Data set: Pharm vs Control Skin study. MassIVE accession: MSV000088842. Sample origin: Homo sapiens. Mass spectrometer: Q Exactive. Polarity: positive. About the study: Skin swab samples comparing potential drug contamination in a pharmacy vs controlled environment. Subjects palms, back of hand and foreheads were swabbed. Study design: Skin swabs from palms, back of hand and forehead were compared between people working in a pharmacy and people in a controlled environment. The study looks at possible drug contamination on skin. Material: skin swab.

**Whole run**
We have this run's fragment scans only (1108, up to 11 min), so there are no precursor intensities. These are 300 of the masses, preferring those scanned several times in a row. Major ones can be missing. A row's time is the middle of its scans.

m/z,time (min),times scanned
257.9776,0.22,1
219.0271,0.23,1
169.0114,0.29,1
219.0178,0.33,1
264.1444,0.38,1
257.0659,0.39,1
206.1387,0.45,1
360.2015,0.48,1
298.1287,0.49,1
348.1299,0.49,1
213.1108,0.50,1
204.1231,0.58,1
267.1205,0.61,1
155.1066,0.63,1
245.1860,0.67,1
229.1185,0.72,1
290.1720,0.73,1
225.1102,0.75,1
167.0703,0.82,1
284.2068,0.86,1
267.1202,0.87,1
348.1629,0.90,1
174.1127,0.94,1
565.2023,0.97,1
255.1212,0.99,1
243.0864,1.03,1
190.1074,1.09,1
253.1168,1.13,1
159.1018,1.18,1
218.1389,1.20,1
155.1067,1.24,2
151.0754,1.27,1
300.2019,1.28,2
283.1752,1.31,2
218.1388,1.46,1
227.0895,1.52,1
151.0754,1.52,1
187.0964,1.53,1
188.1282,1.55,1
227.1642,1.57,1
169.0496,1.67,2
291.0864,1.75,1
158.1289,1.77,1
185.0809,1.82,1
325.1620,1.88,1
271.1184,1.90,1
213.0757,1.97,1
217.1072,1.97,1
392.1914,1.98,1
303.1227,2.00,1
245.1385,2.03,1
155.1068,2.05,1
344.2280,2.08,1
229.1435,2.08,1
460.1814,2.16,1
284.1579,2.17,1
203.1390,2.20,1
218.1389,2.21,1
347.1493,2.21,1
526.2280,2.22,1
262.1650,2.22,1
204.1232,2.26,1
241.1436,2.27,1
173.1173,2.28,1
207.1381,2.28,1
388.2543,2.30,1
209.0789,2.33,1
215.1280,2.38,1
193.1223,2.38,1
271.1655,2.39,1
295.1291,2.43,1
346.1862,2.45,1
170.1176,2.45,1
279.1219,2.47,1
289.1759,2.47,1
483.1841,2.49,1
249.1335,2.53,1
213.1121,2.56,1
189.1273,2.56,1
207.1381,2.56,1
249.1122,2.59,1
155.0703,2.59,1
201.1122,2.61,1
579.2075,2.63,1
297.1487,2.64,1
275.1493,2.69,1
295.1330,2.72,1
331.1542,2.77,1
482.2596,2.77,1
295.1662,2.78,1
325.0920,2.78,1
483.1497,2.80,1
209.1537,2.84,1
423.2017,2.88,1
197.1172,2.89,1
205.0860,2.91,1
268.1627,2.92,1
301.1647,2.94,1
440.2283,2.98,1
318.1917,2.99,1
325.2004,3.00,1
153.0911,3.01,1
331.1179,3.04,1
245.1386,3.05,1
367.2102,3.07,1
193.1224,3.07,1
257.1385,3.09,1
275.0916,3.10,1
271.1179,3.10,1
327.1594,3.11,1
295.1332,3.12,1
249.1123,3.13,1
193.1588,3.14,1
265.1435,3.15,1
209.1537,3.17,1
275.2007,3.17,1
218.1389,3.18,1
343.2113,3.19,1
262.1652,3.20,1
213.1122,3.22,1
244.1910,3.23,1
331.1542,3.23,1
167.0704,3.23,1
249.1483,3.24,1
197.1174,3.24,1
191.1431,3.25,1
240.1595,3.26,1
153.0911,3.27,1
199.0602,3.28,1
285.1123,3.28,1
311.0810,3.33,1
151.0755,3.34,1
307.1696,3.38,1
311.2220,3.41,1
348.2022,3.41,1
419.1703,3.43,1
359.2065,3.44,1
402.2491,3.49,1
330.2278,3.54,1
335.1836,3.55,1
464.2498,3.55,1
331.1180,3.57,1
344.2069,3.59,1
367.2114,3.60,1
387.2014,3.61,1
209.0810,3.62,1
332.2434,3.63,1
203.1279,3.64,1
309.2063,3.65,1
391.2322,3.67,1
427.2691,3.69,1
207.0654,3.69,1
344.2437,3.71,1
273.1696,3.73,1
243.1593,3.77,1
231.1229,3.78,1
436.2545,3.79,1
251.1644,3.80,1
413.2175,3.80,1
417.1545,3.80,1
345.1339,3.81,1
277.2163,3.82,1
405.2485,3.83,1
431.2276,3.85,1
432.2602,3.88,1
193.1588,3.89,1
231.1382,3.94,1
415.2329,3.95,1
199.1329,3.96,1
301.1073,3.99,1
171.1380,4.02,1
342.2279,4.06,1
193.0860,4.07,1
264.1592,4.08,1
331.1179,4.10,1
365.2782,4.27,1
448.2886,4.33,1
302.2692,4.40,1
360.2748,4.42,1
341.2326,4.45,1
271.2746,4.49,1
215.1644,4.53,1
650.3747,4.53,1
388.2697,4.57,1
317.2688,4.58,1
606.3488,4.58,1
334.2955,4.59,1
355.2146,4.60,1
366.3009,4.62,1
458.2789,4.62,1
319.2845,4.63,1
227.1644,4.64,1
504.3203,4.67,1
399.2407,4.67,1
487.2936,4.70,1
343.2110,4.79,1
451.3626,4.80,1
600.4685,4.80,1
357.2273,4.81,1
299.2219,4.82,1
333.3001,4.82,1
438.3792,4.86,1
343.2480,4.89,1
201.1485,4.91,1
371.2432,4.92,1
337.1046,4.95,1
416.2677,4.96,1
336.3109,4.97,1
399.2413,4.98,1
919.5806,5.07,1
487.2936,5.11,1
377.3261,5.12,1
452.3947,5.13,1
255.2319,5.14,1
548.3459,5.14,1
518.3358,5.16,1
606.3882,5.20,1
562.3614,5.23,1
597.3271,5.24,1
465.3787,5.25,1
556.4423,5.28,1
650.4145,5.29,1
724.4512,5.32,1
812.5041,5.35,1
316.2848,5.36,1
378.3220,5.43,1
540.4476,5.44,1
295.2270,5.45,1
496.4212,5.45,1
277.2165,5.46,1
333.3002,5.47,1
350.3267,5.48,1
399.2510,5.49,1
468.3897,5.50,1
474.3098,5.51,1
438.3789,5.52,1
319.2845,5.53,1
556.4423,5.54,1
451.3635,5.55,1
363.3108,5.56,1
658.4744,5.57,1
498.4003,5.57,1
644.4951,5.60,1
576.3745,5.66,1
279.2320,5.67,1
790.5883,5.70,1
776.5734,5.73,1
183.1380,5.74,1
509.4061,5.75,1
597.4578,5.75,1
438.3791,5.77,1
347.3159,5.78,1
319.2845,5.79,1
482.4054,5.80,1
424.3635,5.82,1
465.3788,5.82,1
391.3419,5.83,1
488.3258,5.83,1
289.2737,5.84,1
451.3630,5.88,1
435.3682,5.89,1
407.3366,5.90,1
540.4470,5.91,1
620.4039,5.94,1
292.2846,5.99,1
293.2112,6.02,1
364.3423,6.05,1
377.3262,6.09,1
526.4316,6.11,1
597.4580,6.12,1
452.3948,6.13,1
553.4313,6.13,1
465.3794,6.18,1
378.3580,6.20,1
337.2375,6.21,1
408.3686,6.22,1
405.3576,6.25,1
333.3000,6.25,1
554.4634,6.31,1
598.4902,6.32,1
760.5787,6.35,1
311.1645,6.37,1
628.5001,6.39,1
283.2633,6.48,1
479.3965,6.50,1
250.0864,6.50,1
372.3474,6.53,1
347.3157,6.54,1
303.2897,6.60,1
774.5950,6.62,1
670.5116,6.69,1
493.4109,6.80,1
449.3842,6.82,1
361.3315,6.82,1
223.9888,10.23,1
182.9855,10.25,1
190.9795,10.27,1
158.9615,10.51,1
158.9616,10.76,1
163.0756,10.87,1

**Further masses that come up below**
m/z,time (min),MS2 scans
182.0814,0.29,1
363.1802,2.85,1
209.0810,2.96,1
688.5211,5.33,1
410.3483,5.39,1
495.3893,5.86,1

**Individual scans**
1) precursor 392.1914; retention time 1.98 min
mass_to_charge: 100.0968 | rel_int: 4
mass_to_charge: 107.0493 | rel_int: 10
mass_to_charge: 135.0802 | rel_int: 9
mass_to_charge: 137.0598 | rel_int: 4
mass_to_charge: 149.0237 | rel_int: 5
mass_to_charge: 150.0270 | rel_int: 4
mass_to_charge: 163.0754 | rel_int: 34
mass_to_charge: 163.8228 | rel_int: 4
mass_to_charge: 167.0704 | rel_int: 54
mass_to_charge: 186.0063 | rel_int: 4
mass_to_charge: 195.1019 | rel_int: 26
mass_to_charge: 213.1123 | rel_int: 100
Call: [M+NH4]+ of C17H26O9; a weak lead is Dihydrosyringin, COc1cc(CCCO)cc(OC)c1OC1OC(CO)C(O)C(O)C1O or something close to it. Confidence 0.61.

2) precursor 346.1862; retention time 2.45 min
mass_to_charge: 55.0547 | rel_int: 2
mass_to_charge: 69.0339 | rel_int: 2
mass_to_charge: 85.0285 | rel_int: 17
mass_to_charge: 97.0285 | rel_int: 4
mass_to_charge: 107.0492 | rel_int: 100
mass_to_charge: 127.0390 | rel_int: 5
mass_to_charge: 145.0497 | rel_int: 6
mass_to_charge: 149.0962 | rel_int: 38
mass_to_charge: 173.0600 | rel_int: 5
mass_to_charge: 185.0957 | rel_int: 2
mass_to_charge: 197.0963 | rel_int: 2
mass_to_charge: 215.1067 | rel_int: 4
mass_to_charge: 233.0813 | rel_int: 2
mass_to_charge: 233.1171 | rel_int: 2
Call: Peaks explained: 149.0962 C10H13O+, 107.0492 C7H7O+. [M+NH4]+ of C16H24O7; probably Rhododendrin, CC(CCc1ccc(O)cc1)OC1OC(CO)C(O)C(O)C1O or a near isomer. Confidence 0.70.

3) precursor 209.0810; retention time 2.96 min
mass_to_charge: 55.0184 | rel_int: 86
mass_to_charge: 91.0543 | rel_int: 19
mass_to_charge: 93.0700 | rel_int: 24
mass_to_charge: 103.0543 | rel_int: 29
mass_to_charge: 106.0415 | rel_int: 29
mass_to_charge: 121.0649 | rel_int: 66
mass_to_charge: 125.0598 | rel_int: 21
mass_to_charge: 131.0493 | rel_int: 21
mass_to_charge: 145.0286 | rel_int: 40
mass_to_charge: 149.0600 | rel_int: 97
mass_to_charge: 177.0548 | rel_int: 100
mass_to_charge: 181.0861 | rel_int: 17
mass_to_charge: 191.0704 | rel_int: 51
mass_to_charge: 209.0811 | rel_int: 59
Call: [M+H]+ of C11H12O4: Sinapaldehyde, COc1cc(C=CC=O)cc(OC)c1O, or an isomer much like it. Confidence 0.95.
Structure candidates for C11H12O4 [M+H]+, most likely first:
- Sinapaldehyde, COc1cc(C=CC=O)cc(OC)c1O, p=38%
- something else, p=62%

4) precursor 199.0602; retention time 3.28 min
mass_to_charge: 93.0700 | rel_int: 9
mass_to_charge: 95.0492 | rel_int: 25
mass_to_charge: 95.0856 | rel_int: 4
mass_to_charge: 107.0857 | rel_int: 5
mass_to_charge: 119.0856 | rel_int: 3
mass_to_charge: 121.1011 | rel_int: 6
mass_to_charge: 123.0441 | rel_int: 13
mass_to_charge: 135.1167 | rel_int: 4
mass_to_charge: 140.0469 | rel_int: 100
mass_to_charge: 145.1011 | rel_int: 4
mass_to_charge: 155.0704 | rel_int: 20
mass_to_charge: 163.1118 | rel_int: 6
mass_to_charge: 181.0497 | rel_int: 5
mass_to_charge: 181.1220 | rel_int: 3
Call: [M+H]+ of C9H10O5. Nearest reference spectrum Syringic acid, COc1cc(C(=O)O)cc(OC)c1O; the fit is partial, so an isomer is as likely.

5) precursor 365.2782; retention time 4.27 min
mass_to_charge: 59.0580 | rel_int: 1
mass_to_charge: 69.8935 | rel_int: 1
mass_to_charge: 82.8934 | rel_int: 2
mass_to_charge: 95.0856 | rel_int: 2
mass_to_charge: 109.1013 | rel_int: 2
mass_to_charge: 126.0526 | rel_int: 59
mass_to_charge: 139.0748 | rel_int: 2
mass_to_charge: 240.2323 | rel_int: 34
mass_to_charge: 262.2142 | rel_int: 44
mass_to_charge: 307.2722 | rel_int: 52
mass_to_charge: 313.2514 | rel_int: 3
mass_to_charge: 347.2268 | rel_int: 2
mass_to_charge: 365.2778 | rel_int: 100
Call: Peaks explained: 307.2722 C17H36N2NaO+, 262.2142 C15H29NNaO+, 126.0526 C4H9NNaO2+. [M+Na]+ of C19H38N2O3: Lauramidopropyl betaine, CCCCCCCCCCCC(=O)NCCC[N+](C)(C)CC(=O)[O-], or an isomer much like it. Confidence 0.94. Likely class: Carboxylic acids and derivatives.

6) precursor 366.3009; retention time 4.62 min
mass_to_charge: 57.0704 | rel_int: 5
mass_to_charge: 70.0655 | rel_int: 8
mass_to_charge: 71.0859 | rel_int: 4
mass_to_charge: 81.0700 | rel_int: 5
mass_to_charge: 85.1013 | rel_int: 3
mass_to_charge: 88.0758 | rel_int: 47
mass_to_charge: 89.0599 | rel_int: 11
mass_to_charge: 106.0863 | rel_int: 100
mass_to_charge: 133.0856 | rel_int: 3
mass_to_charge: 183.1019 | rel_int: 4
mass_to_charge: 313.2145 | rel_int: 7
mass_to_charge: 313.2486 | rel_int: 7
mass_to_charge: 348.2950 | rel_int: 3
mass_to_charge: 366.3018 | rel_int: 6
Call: Fragments: 106.0863 C4H12NO2+, 88.0758 C4H10NO+, 70.0655 C4H8N+. A weak lead: FA 18:3 amide of diethanolamine, C22H39NO3, [M+H]+. Confidence 0.70.

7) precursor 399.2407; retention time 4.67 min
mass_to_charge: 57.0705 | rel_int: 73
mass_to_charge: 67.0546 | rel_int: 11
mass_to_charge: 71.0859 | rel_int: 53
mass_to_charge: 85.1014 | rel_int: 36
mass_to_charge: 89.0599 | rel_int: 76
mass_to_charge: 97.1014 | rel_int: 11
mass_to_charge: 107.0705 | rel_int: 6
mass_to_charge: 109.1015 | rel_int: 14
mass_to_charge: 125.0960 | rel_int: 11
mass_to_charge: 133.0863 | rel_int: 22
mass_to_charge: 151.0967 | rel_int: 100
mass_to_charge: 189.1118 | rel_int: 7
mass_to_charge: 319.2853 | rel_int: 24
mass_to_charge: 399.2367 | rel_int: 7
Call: Fragment formulas: 319.2853 C18H39O4+, 151.0967 C6H15O4+, 89.0599 C4H9O2+, 85.1014 C6H13+, 71.0859 C5H11+, 57.0705 C4H9+. [M+H]+ of C18H38O7S; a weak lead is 2-[2-(2-dodecoxyethoxy)ethoxy]ethyl hydrogen sulfate, CCCCCCCCCCCCOCCOCCOCCOS(=O)(=O)O or something close to it. Confidence 0.63. Likely class: Organic sulfuric acids and derivatives.

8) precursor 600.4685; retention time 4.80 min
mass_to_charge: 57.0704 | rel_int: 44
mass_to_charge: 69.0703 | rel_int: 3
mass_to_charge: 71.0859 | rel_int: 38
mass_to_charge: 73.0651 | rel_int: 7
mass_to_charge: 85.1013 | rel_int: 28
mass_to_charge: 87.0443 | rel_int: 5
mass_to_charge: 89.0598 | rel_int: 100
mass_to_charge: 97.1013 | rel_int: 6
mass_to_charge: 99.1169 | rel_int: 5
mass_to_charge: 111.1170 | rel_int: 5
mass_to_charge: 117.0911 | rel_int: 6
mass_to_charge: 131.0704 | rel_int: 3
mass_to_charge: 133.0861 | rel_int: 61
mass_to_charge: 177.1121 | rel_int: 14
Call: Fragment formulas: 133.0861 C6H13O3+, 89.0598 C4H9O2+, 57.0704 C4H9+. Polidocanol, C30H62O10, [M+NH4]+, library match (level 2). SMILES CCCCCCCCCCCCOCCOCCOCCOCCOCCOCCOCCOCCOCCO Branching and double-bond position are not determined by this spectrum.

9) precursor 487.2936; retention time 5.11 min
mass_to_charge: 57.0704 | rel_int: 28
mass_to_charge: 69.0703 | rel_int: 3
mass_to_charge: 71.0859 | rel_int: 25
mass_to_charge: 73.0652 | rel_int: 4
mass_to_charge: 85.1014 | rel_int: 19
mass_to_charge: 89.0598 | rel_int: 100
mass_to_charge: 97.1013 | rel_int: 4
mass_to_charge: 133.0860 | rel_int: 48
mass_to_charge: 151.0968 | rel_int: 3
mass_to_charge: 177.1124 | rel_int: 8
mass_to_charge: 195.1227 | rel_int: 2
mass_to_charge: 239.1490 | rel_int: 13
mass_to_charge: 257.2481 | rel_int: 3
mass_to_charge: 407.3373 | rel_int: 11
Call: Precursor loses SO3 to 407.3373. [M+H]+ of C22H46O9S; a weak lead is C12-alkyl-5-ethoxy-sulfate, CCCCCCCCCCCCOCCOCCOCCOCCOCCOS(=O)(=O)O or something close to it. Confidence 0.69.

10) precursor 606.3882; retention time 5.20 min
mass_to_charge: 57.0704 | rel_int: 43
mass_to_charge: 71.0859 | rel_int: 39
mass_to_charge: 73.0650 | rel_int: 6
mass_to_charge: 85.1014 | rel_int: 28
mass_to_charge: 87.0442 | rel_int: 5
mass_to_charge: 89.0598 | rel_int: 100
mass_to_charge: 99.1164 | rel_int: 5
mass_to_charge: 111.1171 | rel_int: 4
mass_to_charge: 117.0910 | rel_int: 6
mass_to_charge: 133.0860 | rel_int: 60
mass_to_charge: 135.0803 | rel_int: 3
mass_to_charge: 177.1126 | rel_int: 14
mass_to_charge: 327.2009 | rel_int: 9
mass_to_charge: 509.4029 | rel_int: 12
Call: [M+NH4]+ of C27H56O11S; a weak lead is CCCCCCCCCCCCCOCCOCCOCCOCCOCCOCCOCCOS(=O)(=O)O or something close to it. Confidence 0.64.

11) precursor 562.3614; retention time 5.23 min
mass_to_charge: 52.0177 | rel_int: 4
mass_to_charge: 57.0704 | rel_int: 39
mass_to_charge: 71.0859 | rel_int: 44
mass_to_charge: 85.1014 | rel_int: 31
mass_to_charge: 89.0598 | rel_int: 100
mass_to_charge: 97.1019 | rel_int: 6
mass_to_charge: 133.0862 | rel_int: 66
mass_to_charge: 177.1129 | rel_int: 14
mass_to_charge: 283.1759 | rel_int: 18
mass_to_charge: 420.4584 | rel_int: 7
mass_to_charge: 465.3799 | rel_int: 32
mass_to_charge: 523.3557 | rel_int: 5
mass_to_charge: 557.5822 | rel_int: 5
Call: Fragment formulas: 133.0862 C6H13O3+, 89.0598 C4H9O2+, 71.0859 C5H11+, 57.0704 C4H9+. [M+NH4]+ of C25H52O10S; a weak lead is CCCCCCCCCCCCCOCCOCCOCCOCCOCCOCCOS(=O)(=O)O or something close to it. Confidence 0.68.

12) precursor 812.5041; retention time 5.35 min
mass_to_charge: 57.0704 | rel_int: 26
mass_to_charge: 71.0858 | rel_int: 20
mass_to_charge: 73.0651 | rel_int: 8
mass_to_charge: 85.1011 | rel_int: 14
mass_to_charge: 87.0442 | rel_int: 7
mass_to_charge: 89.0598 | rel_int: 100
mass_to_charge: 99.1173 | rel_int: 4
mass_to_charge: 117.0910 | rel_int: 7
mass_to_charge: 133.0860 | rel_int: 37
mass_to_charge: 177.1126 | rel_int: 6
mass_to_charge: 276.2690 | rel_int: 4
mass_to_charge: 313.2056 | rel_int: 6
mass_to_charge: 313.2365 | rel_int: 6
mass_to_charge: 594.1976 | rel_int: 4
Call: Assigned product ions: 133.0860 C6H13O3+, 89.0598 C4H9O2+, 57.0704 C4H9+. [M+NH4]+ of C36H74O16S; a weak lead is CCCCCCCCCCCCOCCOCCOCCOCCOCCOCCOCCOCCOCCOCCOCCOCCOS(=O)(=O)O or something close to it. Confidence 0.53.

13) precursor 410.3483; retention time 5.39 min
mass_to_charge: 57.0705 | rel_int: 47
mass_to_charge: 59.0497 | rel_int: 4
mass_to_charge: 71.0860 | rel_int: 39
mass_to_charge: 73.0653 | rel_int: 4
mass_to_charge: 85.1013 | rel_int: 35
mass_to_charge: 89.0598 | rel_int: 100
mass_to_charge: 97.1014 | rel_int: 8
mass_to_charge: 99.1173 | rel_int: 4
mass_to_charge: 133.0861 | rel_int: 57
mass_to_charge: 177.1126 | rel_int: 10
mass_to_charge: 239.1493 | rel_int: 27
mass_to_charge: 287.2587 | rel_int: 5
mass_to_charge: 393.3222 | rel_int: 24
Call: Precursor loses NH3 to 393.3222. Fragments: 71.0860 C5H11+, 57.0705 C4H9+. [M+NH4]+ of C21H44O6; a weak lead is 2-[2-[2-[2-(2-undecoxyethoxy)ethoxy]ethoxy]ethoxy]ethanol, CCCCCCCCCCCOCCOCCOCCOCCOCCO or something close to it. Confidence 0.58.

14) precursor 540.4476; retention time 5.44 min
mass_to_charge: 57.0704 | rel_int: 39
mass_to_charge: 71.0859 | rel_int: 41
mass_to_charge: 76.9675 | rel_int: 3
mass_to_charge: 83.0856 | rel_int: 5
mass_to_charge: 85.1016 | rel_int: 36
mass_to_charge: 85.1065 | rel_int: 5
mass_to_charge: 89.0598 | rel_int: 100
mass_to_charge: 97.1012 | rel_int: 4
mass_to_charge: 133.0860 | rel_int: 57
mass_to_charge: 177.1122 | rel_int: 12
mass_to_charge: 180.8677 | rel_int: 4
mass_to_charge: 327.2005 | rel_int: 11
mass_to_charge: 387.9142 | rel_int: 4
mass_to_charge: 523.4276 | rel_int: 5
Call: [M+NH4]+ of C28H58O8; a weak lead is CCCCCCCCCCCCCCOCCOCCOCCOCCOCCOCCOCCO or something close to it. Confidence 0.52.
Structure candidates for C28H58O8 [M+NH4]+, most likely first:
- CCCCCCCCCCCCCCOCCOCCOCCOCCOCCOCCOCCO, p=36%
- something else, p=64%

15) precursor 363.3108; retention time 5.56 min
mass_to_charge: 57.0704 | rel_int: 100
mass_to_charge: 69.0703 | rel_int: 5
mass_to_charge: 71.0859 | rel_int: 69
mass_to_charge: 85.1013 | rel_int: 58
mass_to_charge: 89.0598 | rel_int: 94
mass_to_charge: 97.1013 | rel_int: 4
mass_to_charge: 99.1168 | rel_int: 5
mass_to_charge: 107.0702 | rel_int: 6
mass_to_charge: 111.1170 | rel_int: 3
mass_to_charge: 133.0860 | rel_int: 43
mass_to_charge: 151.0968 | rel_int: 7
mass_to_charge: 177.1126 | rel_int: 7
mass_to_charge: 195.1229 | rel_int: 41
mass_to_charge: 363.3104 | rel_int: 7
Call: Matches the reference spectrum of 3,6,9,12-Tetraoxatetracosan-1-ol. Formula C20H42O5, ion [M+H]+, structure C(C)CCCCCCCCCCOCCOCCOCCOCCO. Branching and double-bond position are not determined by this spectrum.

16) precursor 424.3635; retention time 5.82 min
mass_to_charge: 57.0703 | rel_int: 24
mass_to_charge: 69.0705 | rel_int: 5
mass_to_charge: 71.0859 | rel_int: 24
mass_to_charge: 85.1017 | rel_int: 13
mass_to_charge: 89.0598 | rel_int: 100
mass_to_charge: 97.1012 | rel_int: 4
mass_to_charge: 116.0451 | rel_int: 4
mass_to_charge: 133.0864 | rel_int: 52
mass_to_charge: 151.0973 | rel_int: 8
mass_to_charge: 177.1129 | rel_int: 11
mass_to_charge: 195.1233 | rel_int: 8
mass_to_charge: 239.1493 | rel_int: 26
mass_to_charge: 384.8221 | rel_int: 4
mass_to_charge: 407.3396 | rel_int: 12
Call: [M+NH4]+ of C22H46O6; a weak lead is Laureth-5, CCCCCCCCCCCCOCCOCCOCCOCCOCCO or something close to it. Confidence 0.69.

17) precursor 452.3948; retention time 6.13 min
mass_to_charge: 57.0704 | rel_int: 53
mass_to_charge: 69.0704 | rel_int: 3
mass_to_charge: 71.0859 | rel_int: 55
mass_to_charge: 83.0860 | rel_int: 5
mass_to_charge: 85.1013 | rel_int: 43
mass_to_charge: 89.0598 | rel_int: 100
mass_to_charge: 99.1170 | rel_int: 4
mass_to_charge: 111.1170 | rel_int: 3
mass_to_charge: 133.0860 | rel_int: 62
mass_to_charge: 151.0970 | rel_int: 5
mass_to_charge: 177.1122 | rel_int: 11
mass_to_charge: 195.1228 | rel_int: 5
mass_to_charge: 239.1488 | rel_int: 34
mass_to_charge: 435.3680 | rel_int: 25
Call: Precursor loses NH3 to 435.3680. Assigned product ions: 435.3680 C24H51O6+, 239.1488 C10H23O6+, 85.1013 C6H13+, 83.0860 C6H11+, 71.0859 C5H11+, 57.0704 C4H9+. [M+NH4]+ of C24H50O6; a weak lead is CCCCCCCCCCCCCCOCCOCCOCCOCCOCCO or something close to it. Confidence 0.55.

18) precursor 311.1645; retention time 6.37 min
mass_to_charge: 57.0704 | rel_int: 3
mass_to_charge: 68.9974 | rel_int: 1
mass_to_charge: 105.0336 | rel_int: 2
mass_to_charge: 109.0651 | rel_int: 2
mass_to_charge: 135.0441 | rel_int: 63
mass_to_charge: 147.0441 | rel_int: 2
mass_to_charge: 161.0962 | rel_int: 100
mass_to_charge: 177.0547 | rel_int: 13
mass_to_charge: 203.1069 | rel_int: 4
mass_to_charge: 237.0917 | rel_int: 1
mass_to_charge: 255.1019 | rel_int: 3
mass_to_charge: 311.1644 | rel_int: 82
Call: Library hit: Avobenzone; C20H22O3; [M+H]+; C(=O)(CC(=O)c1ccc(OC)cc1)c1ccc(C(C)(C)C)cc1.

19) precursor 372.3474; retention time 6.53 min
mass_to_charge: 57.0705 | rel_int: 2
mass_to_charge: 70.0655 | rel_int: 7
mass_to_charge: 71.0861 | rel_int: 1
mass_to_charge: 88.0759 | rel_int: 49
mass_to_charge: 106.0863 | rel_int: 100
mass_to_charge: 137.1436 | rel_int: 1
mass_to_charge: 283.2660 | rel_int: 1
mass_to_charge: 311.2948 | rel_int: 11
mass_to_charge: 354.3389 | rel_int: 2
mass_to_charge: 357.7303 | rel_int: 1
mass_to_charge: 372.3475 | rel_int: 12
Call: [M+H]+ of C22H45NO3; probably N,N-bis(2-hydroxyethyl)octadecanamide, CCCCCCCCCCCCCCCCCC(=O)N(CCO)CCO or a near isomer. Confidence 0.77. Likely class: Fatty Acyls.

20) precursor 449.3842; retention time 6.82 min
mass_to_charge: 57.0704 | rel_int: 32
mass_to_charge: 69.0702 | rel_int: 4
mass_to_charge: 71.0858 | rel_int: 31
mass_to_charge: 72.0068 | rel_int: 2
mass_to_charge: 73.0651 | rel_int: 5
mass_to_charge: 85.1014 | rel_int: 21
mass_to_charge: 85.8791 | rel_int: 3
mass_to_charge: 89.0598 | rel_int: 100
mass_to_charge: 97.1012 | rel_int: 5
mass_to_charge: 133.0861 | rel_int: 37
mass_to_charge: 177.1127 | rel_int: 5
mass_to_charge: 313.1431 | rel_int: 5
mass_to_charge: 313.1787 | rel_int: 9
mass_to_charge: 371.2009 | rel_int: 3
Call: Assigned product ions: 97.1012 C7H13+, 85.1014 C6H13+, 71.0858 C5H11+, 57.0704 C4H9+. [M+H]+ of C25H52O6; a weak lead is CCCCCCCCCCCCCCCOCCOCCOCCOCCOCCO or something close to it. Confidence 0.62.

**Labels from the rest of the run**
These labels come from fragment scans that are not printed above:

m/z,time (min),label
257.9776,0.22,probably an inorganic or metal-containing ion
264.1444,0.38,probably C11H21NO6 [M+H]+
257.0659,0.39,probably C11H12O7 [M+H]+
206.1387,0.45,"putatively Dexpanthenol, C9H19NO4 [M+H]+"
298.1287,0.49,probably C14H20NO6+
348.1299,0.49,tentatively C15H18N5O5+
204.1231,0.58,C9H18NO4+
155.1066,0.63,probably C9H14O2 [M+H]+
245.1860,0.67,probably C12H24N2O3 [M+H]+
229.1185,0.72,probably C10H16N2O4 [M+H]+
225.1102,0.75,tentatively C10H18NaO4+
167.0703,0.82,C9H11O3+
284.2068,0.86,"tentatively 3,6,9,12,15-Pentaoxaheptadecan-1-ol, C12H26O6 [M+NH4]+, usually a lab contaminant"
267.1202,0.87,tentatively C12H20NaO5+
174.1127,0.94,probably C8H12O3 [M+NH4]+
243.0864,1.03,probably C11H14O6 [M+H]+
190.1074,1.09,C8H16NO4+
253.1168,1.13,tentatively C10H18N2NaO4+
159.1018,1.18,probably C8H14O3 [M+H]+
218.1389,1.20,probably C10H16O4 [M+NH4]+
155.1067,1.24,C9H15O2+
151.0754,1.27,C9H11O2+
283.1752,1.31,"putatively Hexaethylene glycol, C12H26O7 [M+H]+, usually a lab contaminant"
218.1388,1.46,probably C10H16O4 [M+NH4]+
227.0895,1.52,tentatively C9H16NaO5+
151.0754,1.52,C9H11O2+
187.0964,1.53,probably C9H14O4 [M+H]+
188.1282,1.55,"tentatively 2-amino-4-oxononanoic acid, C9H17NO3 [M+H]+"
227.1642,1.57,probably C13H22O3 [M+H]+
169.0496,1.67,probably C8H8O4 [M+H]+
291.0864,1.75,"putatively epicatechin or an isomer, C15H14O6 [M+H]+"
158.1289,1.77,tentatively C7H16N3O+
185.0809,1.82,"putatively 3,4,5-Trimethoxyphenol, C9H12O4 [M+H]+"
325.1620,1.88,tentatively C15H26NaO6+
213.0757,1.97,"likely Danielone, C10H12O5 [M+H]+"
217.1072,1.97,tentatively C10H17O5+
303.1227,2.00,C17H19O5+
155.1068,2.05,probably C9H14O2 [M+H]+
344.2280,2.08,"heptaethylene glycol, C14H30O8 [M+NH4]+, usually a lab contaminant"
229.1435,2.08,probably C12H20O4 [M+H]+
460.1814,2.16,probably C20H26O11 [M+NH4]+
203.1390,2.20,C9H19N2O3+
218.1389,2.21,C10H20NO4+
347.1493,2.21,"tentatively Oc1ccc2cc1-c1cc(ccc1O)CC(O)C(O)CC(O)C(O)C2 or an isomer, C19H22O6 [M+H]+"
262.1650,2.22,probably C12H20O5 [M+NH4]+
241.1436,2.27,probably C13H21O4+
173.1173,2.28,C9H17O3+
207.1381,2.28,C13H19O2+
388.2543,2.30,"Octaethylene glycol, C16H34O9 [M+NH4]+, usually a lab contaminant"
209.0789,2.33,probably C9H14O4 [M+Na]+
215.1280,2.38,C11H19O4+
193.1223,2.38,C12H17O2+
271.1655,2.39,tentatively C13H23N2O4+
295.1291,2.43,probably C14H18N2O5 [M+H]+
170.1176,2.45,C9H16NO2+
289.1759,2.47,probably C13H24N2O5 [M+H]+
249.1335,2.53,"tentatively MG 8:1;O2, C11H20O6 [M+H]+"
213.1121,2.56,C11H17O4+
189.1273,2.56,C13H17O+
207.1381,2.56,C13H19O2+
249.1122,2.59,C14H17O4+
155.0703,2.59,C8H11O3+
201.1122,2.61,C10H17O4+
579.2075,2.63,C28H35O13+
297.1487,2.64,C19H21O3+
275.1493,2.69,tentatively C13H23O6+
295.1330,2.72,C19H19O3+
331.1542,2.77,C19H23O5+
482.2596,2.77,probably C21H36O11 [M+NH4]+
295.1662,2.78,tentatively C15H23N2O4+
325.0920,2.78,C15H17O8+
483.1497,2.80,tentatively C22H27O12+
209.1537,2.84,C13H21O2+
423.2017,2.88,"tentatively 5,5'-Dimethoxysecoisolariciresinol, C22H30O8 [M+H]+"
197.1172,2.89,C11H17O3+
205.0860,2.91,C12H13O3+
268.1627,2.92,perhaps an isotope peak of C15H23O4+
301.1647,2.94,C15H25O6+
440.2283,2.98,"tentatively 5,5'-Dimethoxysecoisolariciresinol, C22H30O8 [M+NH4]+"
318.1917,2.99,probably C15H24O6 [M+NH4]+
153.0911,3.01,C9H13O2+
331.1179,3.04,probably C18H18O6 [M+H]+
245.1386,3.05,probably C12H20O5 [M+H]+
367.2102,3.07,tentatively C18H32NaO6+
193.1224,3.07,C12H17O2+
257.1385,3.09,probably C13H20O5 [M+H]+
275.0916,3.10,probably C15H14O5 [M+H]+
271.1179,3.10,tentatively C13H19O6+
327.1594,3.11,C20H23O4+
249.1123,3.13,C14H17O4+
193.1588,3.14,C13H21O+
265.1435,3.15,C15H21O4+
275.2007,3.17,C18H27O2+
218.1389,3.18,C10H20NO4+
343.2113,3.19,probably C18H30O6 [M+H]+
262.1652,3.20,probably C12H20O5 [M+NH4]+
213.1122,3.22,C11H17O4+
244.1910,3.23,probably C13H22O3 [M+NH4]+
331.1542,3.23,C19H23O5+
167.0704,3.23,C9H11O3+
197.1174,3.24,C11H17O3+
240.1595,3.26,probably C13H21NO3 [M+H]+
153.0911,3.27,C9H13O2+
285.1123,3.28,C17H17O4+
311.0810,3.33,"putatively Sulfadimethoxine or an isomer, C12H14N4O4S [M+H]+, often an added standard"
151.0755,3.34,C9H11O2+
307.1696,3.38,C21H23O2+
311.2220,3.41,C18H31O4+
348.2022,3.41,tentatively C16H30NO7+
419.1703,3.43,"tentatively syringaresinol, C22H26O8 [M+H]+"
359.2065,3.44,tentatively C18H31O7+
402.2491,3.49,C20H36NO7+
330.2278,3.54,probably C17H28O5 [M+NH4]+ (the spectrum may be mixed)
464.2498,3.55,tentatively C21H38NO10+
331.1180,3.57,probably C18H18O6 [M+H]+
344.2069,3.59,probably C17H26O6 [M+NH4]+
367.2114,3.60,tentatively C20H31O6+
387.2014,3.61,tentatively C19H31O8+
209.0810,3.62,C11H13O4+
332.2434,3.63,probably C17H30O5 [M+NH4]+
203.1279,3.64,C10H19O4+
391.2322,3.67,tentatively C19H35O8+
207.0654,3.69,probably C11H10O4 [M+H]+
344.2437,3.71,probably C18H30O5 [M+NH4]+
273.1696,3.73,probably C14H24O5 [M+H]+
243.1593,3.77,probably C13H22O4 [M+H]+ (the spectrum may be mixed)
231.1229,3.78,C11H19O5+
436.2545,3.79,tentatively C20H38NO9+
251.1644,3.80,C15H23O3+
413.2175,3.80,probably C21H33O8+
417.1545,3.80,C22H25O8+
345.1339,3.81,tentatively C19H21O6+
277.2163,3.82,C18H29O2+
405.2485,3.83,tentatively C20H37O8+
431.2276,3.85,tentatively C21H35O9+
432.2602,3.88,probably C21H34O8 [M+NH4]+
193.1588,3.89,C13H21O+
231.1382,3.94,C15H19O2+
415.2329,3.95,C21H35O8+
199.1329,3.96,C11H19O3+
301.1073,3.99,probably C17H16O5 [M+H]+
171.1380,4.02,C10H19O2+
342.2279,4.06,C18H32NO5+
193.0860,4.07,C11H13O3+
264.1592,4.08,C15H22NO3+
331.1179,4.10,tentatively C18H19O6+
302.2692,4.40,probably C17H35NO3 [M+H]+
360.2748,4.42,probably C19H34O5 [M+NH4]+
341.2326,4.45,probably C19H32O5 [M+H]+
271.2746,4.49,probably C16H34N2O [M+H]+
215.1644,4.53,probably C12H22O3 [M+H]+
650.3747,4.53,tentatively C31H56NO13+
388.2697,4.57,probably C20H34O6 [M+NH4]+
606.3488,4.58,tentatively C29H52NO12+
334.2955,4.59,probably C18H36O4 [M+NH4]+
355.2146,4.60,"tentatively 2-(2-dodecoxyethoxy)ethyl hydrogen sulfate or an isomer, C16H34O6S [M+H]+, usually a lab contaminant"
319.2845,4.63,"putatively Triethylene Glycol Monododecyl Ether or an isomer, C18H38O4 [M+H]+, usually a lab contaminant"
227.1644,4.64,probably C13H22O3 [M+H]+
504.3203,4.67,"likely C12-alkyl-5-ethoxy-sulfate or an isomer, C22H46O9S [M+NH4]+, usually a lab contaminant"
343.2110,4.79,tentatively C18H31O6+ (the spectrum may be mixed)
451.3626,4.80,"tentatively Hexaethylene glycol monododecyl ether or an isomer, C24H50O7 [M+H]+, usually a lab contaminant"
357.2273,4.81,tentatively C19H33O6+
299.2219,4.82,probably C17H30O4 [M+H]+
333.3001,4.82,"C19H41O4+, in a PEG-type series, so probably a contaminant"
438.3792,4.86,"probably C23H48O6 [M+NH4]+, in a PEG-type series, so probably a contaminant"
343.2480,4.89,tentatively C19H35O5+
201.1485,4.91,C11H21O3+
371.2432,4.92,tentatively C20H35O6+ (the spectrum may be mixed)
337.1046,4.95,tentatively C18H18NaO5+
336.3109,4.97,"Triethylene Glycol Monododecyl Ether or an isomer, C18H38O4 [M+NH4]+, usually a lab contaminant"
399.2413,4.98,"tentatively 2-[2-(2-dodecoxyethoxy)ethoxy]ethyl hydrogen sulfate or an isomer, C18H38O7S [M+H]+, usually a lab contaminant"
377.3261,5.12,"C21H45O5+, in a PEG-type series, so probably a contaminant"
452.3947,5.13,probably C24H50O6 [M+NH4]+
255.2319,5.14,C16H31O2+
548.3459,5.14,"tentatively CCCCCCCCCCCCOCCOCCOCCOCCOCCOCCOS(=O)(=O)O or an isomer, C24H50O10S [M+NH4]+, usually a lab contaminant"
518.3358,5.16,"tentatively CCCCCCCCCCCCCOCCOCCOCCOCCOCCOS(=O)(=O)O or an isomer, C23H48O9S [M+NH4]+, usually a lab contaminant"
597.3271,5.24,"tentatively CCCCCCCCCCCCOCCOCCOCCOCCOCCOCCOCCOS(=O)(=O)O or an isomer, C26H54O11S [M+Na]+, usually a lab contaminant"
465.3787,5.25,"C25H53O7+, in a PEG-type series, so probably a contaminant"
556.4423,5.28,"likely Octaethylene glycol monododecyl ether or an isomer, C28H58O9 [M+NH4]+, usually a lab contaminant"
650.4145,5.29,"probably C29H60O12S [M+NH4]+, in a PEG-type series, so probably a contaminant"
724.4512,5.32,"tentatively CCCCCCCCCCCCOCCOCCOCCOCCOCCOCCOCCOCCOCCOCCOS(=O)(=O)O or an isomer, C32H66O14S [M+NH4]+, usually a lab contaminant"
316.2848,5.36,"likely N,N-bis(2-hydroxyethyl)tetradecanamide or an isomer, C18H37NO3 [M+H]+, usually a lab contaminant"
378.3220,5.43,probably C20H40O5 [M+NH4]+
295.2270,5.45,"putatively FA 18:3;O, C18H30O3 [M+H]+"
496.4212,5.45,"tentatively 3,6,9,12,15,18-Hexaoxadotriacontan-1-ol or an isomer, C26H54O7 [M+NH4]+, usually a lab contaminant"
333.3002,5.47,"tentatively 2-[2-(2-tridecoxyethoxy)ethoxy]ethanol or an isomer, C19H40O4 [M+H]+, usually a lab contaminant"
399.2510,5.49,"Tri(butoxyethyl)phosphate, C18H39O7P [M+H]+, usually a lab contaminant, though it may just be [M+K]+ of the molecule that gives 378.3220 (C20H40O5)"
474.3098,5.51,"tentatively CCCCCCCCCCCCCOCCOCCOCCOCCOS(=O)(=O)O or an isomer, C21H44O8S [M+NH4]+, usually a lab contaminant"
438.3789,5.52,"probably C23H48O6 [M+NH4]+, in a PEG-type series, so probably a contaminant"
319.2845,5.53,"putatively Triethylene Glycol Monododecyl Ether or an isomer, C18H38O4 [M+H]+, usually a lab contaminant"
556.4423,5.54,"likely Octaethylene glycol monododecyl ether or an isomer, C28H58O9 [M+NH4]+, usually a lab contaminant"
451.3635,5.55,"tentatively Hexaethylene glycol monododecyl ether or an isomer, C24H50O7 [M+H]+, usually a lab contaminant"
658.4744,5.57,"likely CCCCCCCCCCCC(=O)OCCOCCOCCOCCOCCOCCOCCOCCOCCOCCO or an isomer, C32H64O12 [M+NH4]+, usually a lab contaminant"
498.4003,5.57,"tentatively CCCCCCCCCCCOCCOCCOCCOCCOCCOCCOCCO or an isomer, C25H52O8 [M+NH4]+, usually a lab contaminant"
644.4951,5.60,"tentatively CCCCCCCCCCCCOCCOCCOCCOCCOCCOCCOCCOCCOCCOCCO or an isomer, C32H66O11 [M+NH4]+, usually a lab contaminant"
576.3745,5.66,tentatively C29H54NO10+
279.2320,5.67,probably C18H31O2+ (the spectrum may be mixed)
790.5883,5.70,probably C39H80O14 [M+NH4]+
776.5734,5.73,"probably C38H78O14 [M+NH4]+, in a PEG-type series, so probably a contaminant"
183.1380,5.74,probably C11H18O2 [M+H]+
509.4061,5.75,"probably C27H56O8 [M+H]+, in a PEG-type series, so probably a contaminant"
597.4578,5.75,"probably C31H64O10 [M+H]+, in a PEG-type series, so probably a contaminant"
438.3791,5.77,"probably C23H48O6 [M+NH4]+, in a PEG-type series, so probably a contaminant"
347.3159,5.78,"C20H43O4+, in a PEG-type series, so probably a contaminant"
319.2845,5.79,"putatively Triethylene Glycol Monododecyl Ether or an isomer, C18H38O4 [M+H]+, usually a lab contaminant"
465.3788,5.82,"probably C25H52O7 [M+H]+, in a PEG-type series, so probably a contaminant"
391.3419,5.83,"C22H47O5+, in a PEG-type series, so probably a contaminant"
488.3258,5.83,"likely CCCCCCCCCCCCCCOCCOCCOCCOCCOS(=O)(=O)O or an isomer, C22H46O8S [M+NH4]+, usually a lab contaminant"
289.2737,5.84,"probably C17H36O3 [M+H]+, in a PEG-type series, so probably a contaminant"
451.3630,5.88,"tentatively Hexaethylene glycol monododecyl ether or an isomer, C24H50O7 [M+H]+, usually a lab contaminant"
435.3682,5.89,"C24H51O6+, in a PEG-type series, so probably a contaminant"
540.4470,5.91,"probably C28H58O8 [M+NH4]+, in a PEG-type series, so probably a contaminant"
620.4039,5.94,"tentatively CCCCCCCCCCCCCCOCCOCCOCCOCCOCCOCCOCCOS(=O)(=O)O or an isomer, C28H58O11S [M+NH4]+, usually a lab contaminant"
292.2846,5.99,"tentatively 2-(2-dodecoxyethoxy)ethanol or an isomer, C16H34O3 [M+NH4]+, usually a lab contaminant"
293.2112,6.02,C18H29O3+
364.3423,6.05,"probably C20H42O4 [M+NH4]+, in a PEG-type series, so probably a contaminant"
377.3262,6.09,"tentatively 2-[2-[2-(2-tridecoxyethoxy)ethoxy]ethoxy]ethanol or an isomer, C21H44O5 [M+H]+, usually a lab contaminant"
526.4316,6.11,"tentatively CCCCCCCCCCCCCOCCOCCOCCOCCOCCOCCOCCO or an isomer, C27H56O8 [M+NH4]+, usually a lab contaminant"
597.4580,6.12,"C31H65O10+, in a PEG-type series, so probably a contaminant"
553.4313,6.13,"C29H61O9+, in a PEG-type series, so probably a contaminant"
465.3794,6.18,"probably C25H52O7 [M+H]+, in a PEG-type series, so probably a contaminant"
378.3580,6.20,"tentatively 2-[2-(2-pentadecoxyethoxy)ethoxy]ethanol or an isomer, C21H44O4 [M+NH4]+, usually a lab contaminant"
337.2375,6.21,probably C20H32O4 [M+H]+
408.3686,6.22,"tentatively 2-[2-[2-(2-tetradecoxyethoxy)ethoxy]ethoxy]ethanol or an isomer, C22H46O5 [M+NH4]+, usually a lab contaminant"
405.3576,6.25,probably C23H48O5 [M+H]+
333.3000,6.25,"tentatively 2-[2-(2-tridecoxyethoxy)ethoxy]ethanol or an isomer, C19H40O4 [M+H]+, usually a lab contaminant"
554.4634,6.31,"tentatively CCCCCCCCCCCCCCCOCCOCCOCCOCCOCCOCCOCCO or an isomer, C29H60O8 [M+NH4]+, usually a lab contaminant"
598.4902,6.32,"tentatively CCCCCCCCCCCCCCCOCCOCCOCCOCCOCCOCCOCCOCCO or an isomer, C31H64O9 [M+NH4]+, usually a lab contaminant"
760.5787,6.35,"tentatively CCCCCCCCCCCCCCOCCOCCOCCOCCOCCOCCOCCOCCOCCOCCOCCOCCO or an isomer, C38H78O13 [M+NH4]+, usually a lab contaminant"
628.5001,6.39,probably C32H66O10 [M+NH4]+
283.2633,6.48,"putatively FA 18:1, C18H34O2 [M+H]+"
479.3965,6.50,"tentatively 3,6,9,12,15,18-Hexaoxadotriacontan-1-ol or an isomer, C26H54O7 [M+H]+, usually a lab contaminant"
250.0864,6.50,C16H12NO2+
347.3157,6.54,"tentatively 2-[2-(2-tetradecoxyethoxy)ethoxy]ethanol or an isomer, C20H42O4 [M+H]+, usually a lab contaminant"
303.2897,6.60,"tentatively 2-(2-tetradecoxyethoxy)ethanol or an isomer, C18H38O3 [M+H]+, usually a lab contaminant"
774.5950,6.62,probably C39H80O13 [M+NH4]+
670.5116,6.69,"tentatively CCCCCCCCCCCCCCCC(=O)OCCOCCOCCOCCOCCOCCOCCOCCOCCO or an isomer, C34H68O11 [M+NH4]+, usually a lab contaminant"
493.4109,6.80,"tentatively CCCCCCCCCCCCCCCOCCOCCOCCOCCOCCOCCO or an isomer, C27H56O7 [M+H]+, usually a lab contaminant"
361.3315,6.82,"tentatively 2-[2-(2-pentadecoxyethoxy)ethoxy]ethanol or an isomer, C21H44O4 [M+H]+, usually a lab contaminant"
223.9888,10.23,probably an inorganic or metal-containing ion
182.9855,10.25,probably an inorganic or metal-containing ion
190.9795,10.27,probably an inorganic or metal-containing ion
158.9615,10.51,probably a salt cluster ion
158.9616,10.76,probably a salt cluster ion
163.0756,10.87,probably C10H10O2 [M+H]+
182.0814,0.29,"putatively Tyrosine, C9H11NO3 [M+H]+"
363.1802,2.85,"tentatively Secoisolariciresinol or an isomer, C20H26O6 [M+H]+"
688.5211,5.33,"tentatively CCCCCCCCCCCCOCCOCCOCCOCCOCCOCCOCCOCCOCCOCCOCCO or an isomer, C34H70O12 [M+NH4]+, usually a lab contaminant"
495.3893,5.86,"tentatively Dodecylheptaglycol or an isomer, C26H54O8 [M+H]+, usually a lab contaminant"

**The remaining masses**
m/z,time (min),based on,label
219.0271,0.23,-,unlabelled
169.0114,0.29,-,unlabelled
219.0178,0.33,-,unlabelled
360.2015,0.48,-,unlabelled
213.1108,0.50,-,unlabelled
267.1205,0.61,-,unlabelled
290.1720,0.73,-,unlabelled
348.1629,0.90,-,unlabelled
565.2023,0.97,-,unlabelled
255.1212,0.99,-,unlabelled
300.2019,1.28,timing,"probably [M+NH4]+ of the molecule that gives 283.1752 (putatively Hexaethylene glycol), usually a lab contaminant"
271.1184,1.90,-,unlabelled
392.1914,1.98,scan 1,"tentatively Dihydrosyringin or an isomer, C17H26O9 [M+NH4]+"
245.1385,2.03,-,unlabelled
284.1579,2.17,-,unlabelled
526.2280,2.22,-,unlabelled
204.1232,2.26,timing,probably [M+NH4]+ of the molecule that gives 209.0789 (C9H14O4)
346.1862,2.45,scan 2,"likely Rhododendrin or an isomer, C16H24O7 [M+NH4]+"
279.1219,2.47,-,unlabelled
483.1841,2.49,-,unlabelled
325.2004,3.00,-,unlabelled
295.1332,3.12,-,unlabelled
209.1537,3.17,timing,probably [M+H-H2O]+ of the molecule that gives 244.1910 (C13H22O3)
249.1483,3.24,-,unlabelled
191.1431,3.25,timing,probably [M+H-2H2O]+ of the molecule that gives 244.1910 (C13H22O3)
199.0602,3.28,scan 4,"tentatively Syringic acid or an isomer, C9H10O5 [M+H]+"
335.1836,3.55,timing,probably [M+Na]+ of the molecule that gives 330.2278 (C17H28O5)
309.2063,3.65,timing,probably [M+H-H2O]+ of the molecule that gives 344.2437 (C18H30O5)
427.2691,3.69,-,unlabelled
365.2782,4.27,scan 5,"Lauramidopropyl betaine or an isomer, C19H38N2O3 [M+Na]+, usually a lab contaminant"
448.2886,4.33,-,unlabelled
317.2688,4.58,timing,probably [M+H]+ of the molecule that gives 334.2955 (C18H36O4)
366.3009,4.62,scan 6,"tentatively FA 18:3 amide of diethanolamine, C22H39NO3 [M+H]+"
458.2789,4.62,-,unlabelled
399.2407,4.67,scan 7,"tentatively 2-[2-(2-dodecoxyethoxy)ethoxy]ethyl hydrogen sulfate or an isomer, C18H38O7S [M+H]+, usually a lab contaminant"
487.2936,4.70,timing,"probably [M+H]+ of the molecule that gives 504.3203 (likely C12-alkyl-5-ethoxy-sulfate or an isomer), usually a lab contaminant"
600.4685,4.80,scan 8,"putatively Polidocanol or an isomer, C30H62O10 [M+NH4]+, usually a lab contaminant"
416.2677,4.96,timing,"probably [M+NH4]+ of the molecule that gives 399.2413 (C18H38O7S), usually a lab contaminant"
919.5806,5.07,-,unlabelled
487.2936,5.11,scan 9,"tentatively C12-alkyl-5-ethoxy-sulfate or an isomer, C22H46O9S [M+H]+, usually a lab contaminant"
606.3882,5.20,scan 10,"tentatively CCCCCCCCCCCCCOCCOCCOCCOCCOCCOCCOCCOS(=O)(=O)O or an isomer, C27H56O11S [M+NH4]+, usually a lab contaminant"
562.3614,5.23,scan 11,"tentatively CCCCCCCCCCCCCOCCOCCOCCOCCOCCOCCOS(=O)(=O)O or an isomer, C25H52O10S [M+NH4]+, usually a lab contaminant"
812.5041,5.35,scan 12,"tentatively CCCCCCCCCCCCOCCOCCOCCOCCOCCOCCOCCOCCOCCOCCOCCOCCOS(=O)(=O)O or an isomer, C36H74O16S [M+NH4]+, usually a lab contaminant"
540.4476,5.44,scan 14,"tentatively CCCCCCCCCCCCCCOCCOCCOCCOCCOCCOCCOCCO or an isomer, C28H58O8 [M+NH4]+, usually a lab contaminant"
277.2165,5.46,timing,probably [M+H-H2O]+ of the molecule that gives 295.2270 (putatively FA 18:3;O)
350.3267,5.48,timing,"probably [M+NH4]+ of the molecule that gives 333.3002 (tentatively 2-[2-(2-tridecoxyethoxy)ethoxy]ethanol or an isomer), usually a lab contaminant"
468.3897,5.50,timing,"probably [M+NH4]+ of the molecule that gives 451.3635 (tentatively Hexaethylene glycol monododecyl ether or an isomer), usually a lab contaminant"
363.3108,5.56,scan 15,"putatively 3,6,9,12-Tetraoxatetracosan-1-ol or an isomer, C20H42O5 [M+H]+, usually a lab contaminant"
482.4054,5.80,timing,"probably [M+NH4]+ of the molecule that gives 465.3788 (C25H52O7), in a PEG-type series, so probably a contaminant"
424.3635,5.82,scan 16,"tentatively Laureth-5 or an isomer, C22H46O6 [M+NH4]+, usually a lab contaminant"
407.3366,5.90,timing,"probably [M+H]+ of the molecule that gives 424.3635 (tentatively Laureth-5 or an isomer), usually a lab contaminant"
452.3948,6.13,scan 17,"tentatively CCCCCCCCCCCCCCOCCOCCOCCOCCOCCO or an isomer, C24H50O6 [M+NH4]+, usually a lab contaminant"
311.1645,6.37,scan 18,"putatively Avobenzone, C20H22O3 [M+H]+"
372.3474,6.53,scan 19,"likely N,N-bis(2-hydroxyethyl)octadecanamide or an isomer, C22H45NO3 [M+H]+, usually a lab contaminant"
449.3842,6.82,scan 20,"tentatively CCCCCCCCCCCCCCCOCCOCCOCCOCCOCCO or an isomer, C25H52O6 [M+H]+, usually a lab contaminant"
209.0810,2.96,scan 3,"Sinapaldehyde or an isomer, C11H12O4 [M+H]+"
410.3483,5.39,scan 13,"tentatively 2-[2-[2-[2-(2-undecoxyethoxy)ethoxy]ethoxy]ethoxy]ethanol or an isomer, C21H44O6 [M+NH4]+, usually a lab contaminant"

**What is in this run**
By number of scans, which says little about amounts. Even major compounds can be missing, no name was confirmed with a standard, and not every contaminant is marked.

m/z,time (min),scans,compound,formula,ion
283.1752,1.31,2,"putatively Hexaethylene glycol, usually a lab contaminant",C12H26O7,[M+H]+
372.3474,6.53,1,"likely N,N-bis(2-hydroxyethyl)octadecanamide or an isomer, usually a lab contaminant",C22H45NO3,[M+H]+
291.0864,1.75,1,putatively epicatechin or an isomer,C15H14O6,[M+H]+
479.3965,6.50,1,"tentatively 3,6,9,12,15,18-Hexaoxadotriacontan-1-ol or an isomer, usually a lab contaminant",C26H54O7,[M+H]+
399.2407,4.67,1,"tentatively 2-[2-(2-dodecoxyethoxy)ethoxy]ethyl hydrogen sulfate or an isomer, usually a lab contaminant",C18H38O7S,[M+H]+
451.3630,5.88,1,"tentatively Hexaethylene glycol monododecyl ether or an isomer, usually a lab contaminant",C24H50O7,[M+H]+
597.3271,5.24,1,"tentatively CCCCCCCCCCCCOCCOCCOCCOCCOCCOCCOCCOS(=O)(=O)O or an isomer, usually a lab contaminant",C26H54O11S,[M+Na]+
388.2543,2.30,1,"Octaethylene glycol, usually a lab contaminant",C16H34O9,[M+NH4]+
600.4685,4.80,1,"putatively Polidocanol or an isomer, usually a lab contaminant",C30H62O10,[M+NH4]+
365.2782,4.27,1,"Lauramidopropyl betaine or an isomer, usually a lab contaminant",C19H38N2O3,[M+Na]+
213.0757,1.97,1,likely Danielone,C10H12O5,[M+H]+
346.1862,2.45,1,likely Rhododendrin or an isomer,C16H24O7,[M+NH4]+
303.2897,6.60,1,"tentatively 2-(2-tetradecoxyethoxy)ethanol or an isomer, usually a lab contaminant",C18H38O3,[M+H]+
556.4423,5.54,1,"likely Octaethylene glycol monododecyl ether or an isomer, usually a lab contaminant",C28H58O9,[M+NH4]+
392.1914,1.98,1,tentatively Dihydrosyringin or an isomer,C17H26O9,[M+NH4]+
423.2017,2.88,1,"tentatively 5,5'-Dimethoxysecoisolariciresinol",C22H30O8,[M+H]+
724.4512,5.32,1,"tentatively CCCCCCCCCCCCOCCOCCOCCOCCOCCOCCOCCOCCOCCOCCOS(=O)(=O)O or an isomer, usually a lab contaminant",C32H66O14S,[M+NH4]+
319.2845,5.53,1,"putatively Triethylene Glycol Monododecyl Ether or an isomer, usually a lab contaminant",C18H38O4,[M+H]+
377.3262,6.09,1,"tentatively 2-[2-[2-(2-tridecoxyethoxy)ethoxy]ethoxy]ethanol or an isomer, usually a lab contaminant",C21H44O5,[M+H]+
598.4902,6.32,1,"tentatively CCCCCCCCCCCCCCCOCCOCCOCCOCCOCCOCCOCCOCCO or an isomer, usually a lab contaminant",C31H64O9,[M+NH4]+
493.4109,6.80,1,"tentatively CCCCCCCCCCCCCCCOCCOCCOCCOCCOCCOCCO or an isomer, usually a lab contaminant",C27H56O7,[M+H]+
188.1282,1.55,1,tentatively 2-amino-4-oxononanoic acid,C9H17NO3,[M+H]+
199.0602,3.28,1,tentatively Syringic acid or an isomer,C9H10O5,[M+H]+
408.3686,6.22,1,"tentatively 2-[2-[2-(2-tetradecoxyethoxy)ethoxy]ethoxy]ethanol or an isomer, usually a lab contaminant",C22H46O5,[M+NH4]+
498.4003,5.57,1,"tentatively CCCCCCCCCCCOCCOCCOCCOCCOCCOCCOCCO or an isomer, usually a lab contaminant",C25H52O8,[M+NH4]+
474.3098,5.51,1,"tentatively CCCCCCCCCCCCCOCCOCCOCCOCCOS(=O)(=O)O or an isomer, usually a lab contaminant",C21H44O8S,[M+NH4]+
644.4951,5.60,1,"tentatively CCCCCCCCCCCCOCCOCCOCCOCCOCCOCCOCCOCCOCCOCCO or an isomer, usually a lab contaminant",C32H66O11,[M+NH4]+
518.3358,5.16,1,"tentatively CCCCCCCCCCCCCOCCOCCOCCOCCOCCOS(=O)(=O)O or an isomer, usually a lab contaminant",C23H48O9S,[M+NH4]+
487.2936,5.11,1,"tentatively C12-alkyl-5-ethoxy-sulfate or an isomer, usually a lab contaminant",C22H46O9S,[M+H]+
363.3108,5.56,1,"putatively 3,6,9,12-Tetraoxatetracosan-1-ol or an isomer, usually a lab contaminant",C20H42O5,[M+H]+
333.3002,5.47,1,"tentatively 2-[2-(2-tridecoxyethoxy)ethoxy]ethanol or an isomer, usually a lab contaminant",C19H40O4,[M+H]+
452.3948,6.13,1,"tentatively CCCCCCCCCCCCCCOCCOCCOCCOCCOCCO or an isomer, usually a lab contaminant",C24H50O6,[M+NH4]+
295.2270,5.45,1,putatively FA 18:3;O,C18H30O3,[M+H]+
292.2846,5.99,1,"tentatively 2-(2-dodecoxyethoxy)ethanol or an isomer, usually a lab contaminant",C16H34O3,[M+NH4]+
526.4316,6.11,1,"tentatively CCCCCCCCCCCCCOCCOCCOCCOCCOCCOCCOCCO or an isomer, usually a lab contaminant",C27H56O8,[M+NH4]+
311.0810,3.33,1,"putatively Sulfadimethoxine or an isomer, often an added standard",C12H14N4O4S,[M+H]+
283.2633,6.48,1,putatively FA 18:1,C18H34O2,[M+H]+
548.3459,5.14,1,"tentatively CCCCCCCCCCCCOCCOCCOCCOCCOCCOCCOS(=O)(=O)O or an isomer, usually a lab contaminant",C24H50O10S,[M+NH4]+
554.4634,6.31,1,"tentatively CCCCCCCCCCCCCCCOCCOCCOCCOCCOCCOCCOCCO or an isomer, usually a lab contaminant",C29H60O8,[M+NH4]+
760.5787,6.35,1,"tentatively CCCCCCCCCCCCCCOCCOCCOCCOCCOCCOCCOCCOCCOCCOCCOCCOCCO or an isomer, usually a lab contaminant",C38H78O13,[M+NH4]+
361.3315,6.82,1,"tentatively 2-[2-(2-pentadecoxyethoxy)ethoxy]ethanol or an isomer, usually a lab contaminant",C21H44O4,[M+H]+
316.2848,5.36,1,"likely N,N-bis(2-hydroxyethyl)tetradecanamide or an isomer, usually a lab contaminant",C18H37NO3,[M+H]+
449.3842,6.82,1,"tentatively CCCCCCCCCCCCCCCOCCOCCOCCOCCOCCO or an isomer, usually a lab contaminant",C25H52O6,[M+H]+
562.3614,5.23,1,"tentatively CCCCCCCCCCCCCOCCOCCOCCOCCOCCOCCOS(=O)(=O)O or an isomer, usually a lab contaminant",C25H52O10S,[M+NH4]+
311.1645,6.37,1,putatively Avobenzone,C20H22O3,[M+H]+
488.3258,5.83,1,"likely CCCCCCCCCCCCCCOCCOCCOCCOCCOS(=O)(=O)O or an isomer, usually a lab contaminant",C22H46O8S,[M+NH4]+
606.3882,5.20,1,"tentatively CCCCCCCCCCCCCOCCOCCOCCOCCOCCOCCOCCOS(=O)(=O)O or an isomer, usually a lab contaminant",C27H56O11S,[M+NH4]+
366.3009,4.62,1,tentatively FA 18:3 amide of diethanolamine,C22H39NO3,[M+H]+
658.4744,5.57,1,"likely CCCCCCCCCCCC(=O)OCCOCCOCCOCCOCCOCCOCCOCCOCCOCCO or an isomer, usually a lab contaminant",C32H64O12,[M+NH4]+
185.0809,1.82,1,"putatively 3,4,5-Trimethoxyphenol",C9H12O4,[M+H]+
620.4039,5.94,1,"tentatively CCCCCCCCCCCCCCOCCOCCOCCOCCOCCOCCOCCOS(=O)(=O)O or an isomer, usually a lab contaminant",C28H58O11S,[M+NH4]+
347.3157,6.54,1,"tentatively 2-[2-(2-tetradecoxyethoxy)ethoxy]ethanol or an isomer, usually a lab contaminant",C20H42O4,[M+H]+
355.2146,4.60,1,"tentatively 2-(2-dodecoxyethoxy)ethyl hydrogen sulfate or an isomer, usually a lab contaminant",C16H34O6S,[M+H]+
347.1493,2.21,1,tentatively Oc1ccc2cc1-c1cc(ccc1O)CC(O)C(O)CC(O)C(O)C2 or an isomer,C19H22O6,[M+H]+
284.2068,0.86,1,"tentatively 3,6,9,12,15-Pentaoxaheptadecan-1-ol, usually a lab contaminant",C12H26O6,[M+NH4]+
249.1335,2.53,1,tentatively MG 8:1;O2,C11H20O6,[M+H]+
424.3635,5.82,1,"tentatively Laureth-5 or an isomer, usually a lab contaminant",C22H46O6,[M+NH4]+
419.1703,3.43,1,tentatively syringaresinol,C22H26O8,[M+H]+
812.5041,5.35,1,"tentatively CCCCCCCCCCCCOCCOCCOCCOCCOCCOCCOCCOCCOCCOCCOCCOCCOS(=O)(=O)O or an isomer, usually a lab contaminant",C36H74O16S,[M+NH4]+
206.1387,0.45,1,putatively Dexpanthenol,C9H19NO4,[M+H]+
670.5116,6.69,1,"tentatively CCCCCCCCCCCCCCCC(=O)OCCOCCOCCOCCOCCOCCOCCOCCOCCO or an isomer, usually a lab contaminant",C34H68O11,[M+NH4]+
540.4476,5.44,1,"tentatively CCCCCCCCCCCCCCOCCOCCOCCOCCOCCOCCOCCO or an isomer, usually a lab contaminant",C28H58O8,[M+NH4]+
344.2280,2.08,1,"heptaethylene glycol, usually a lab contaminant",C14H30O8,[M+NH4]+
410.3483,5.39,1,"tentatively 2-[2-[2-[2-(2-undecoxyethoxy)ethoxy]ethoxy]ethoxy]ethanol or an isomer, usually a lab contaminant",C21H44O6,[M+NH4]+
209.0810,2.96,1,Sinapaldehyde or an isomer,C11H12O4,[M+H]+
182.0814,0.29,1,putatively Tyrosine,C9H11NO3,[M+H]+
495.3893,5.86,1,"tentatively Dodecylheptaglycol or an isomer, usually a lab contaminant",C26H54O8,[M+H]+
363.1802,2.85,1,tentatively Secoisolariciresinol or an isomer,C20H26O6,[M+H]+
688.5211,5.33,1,"tentatively CCCCCCCCCCCCOCCOCCOCCOCCOCCOCCOCCOCCOCCOCCOCCO or an isomer, usually a lab contaminant",C34H70O12,[M+NH4]+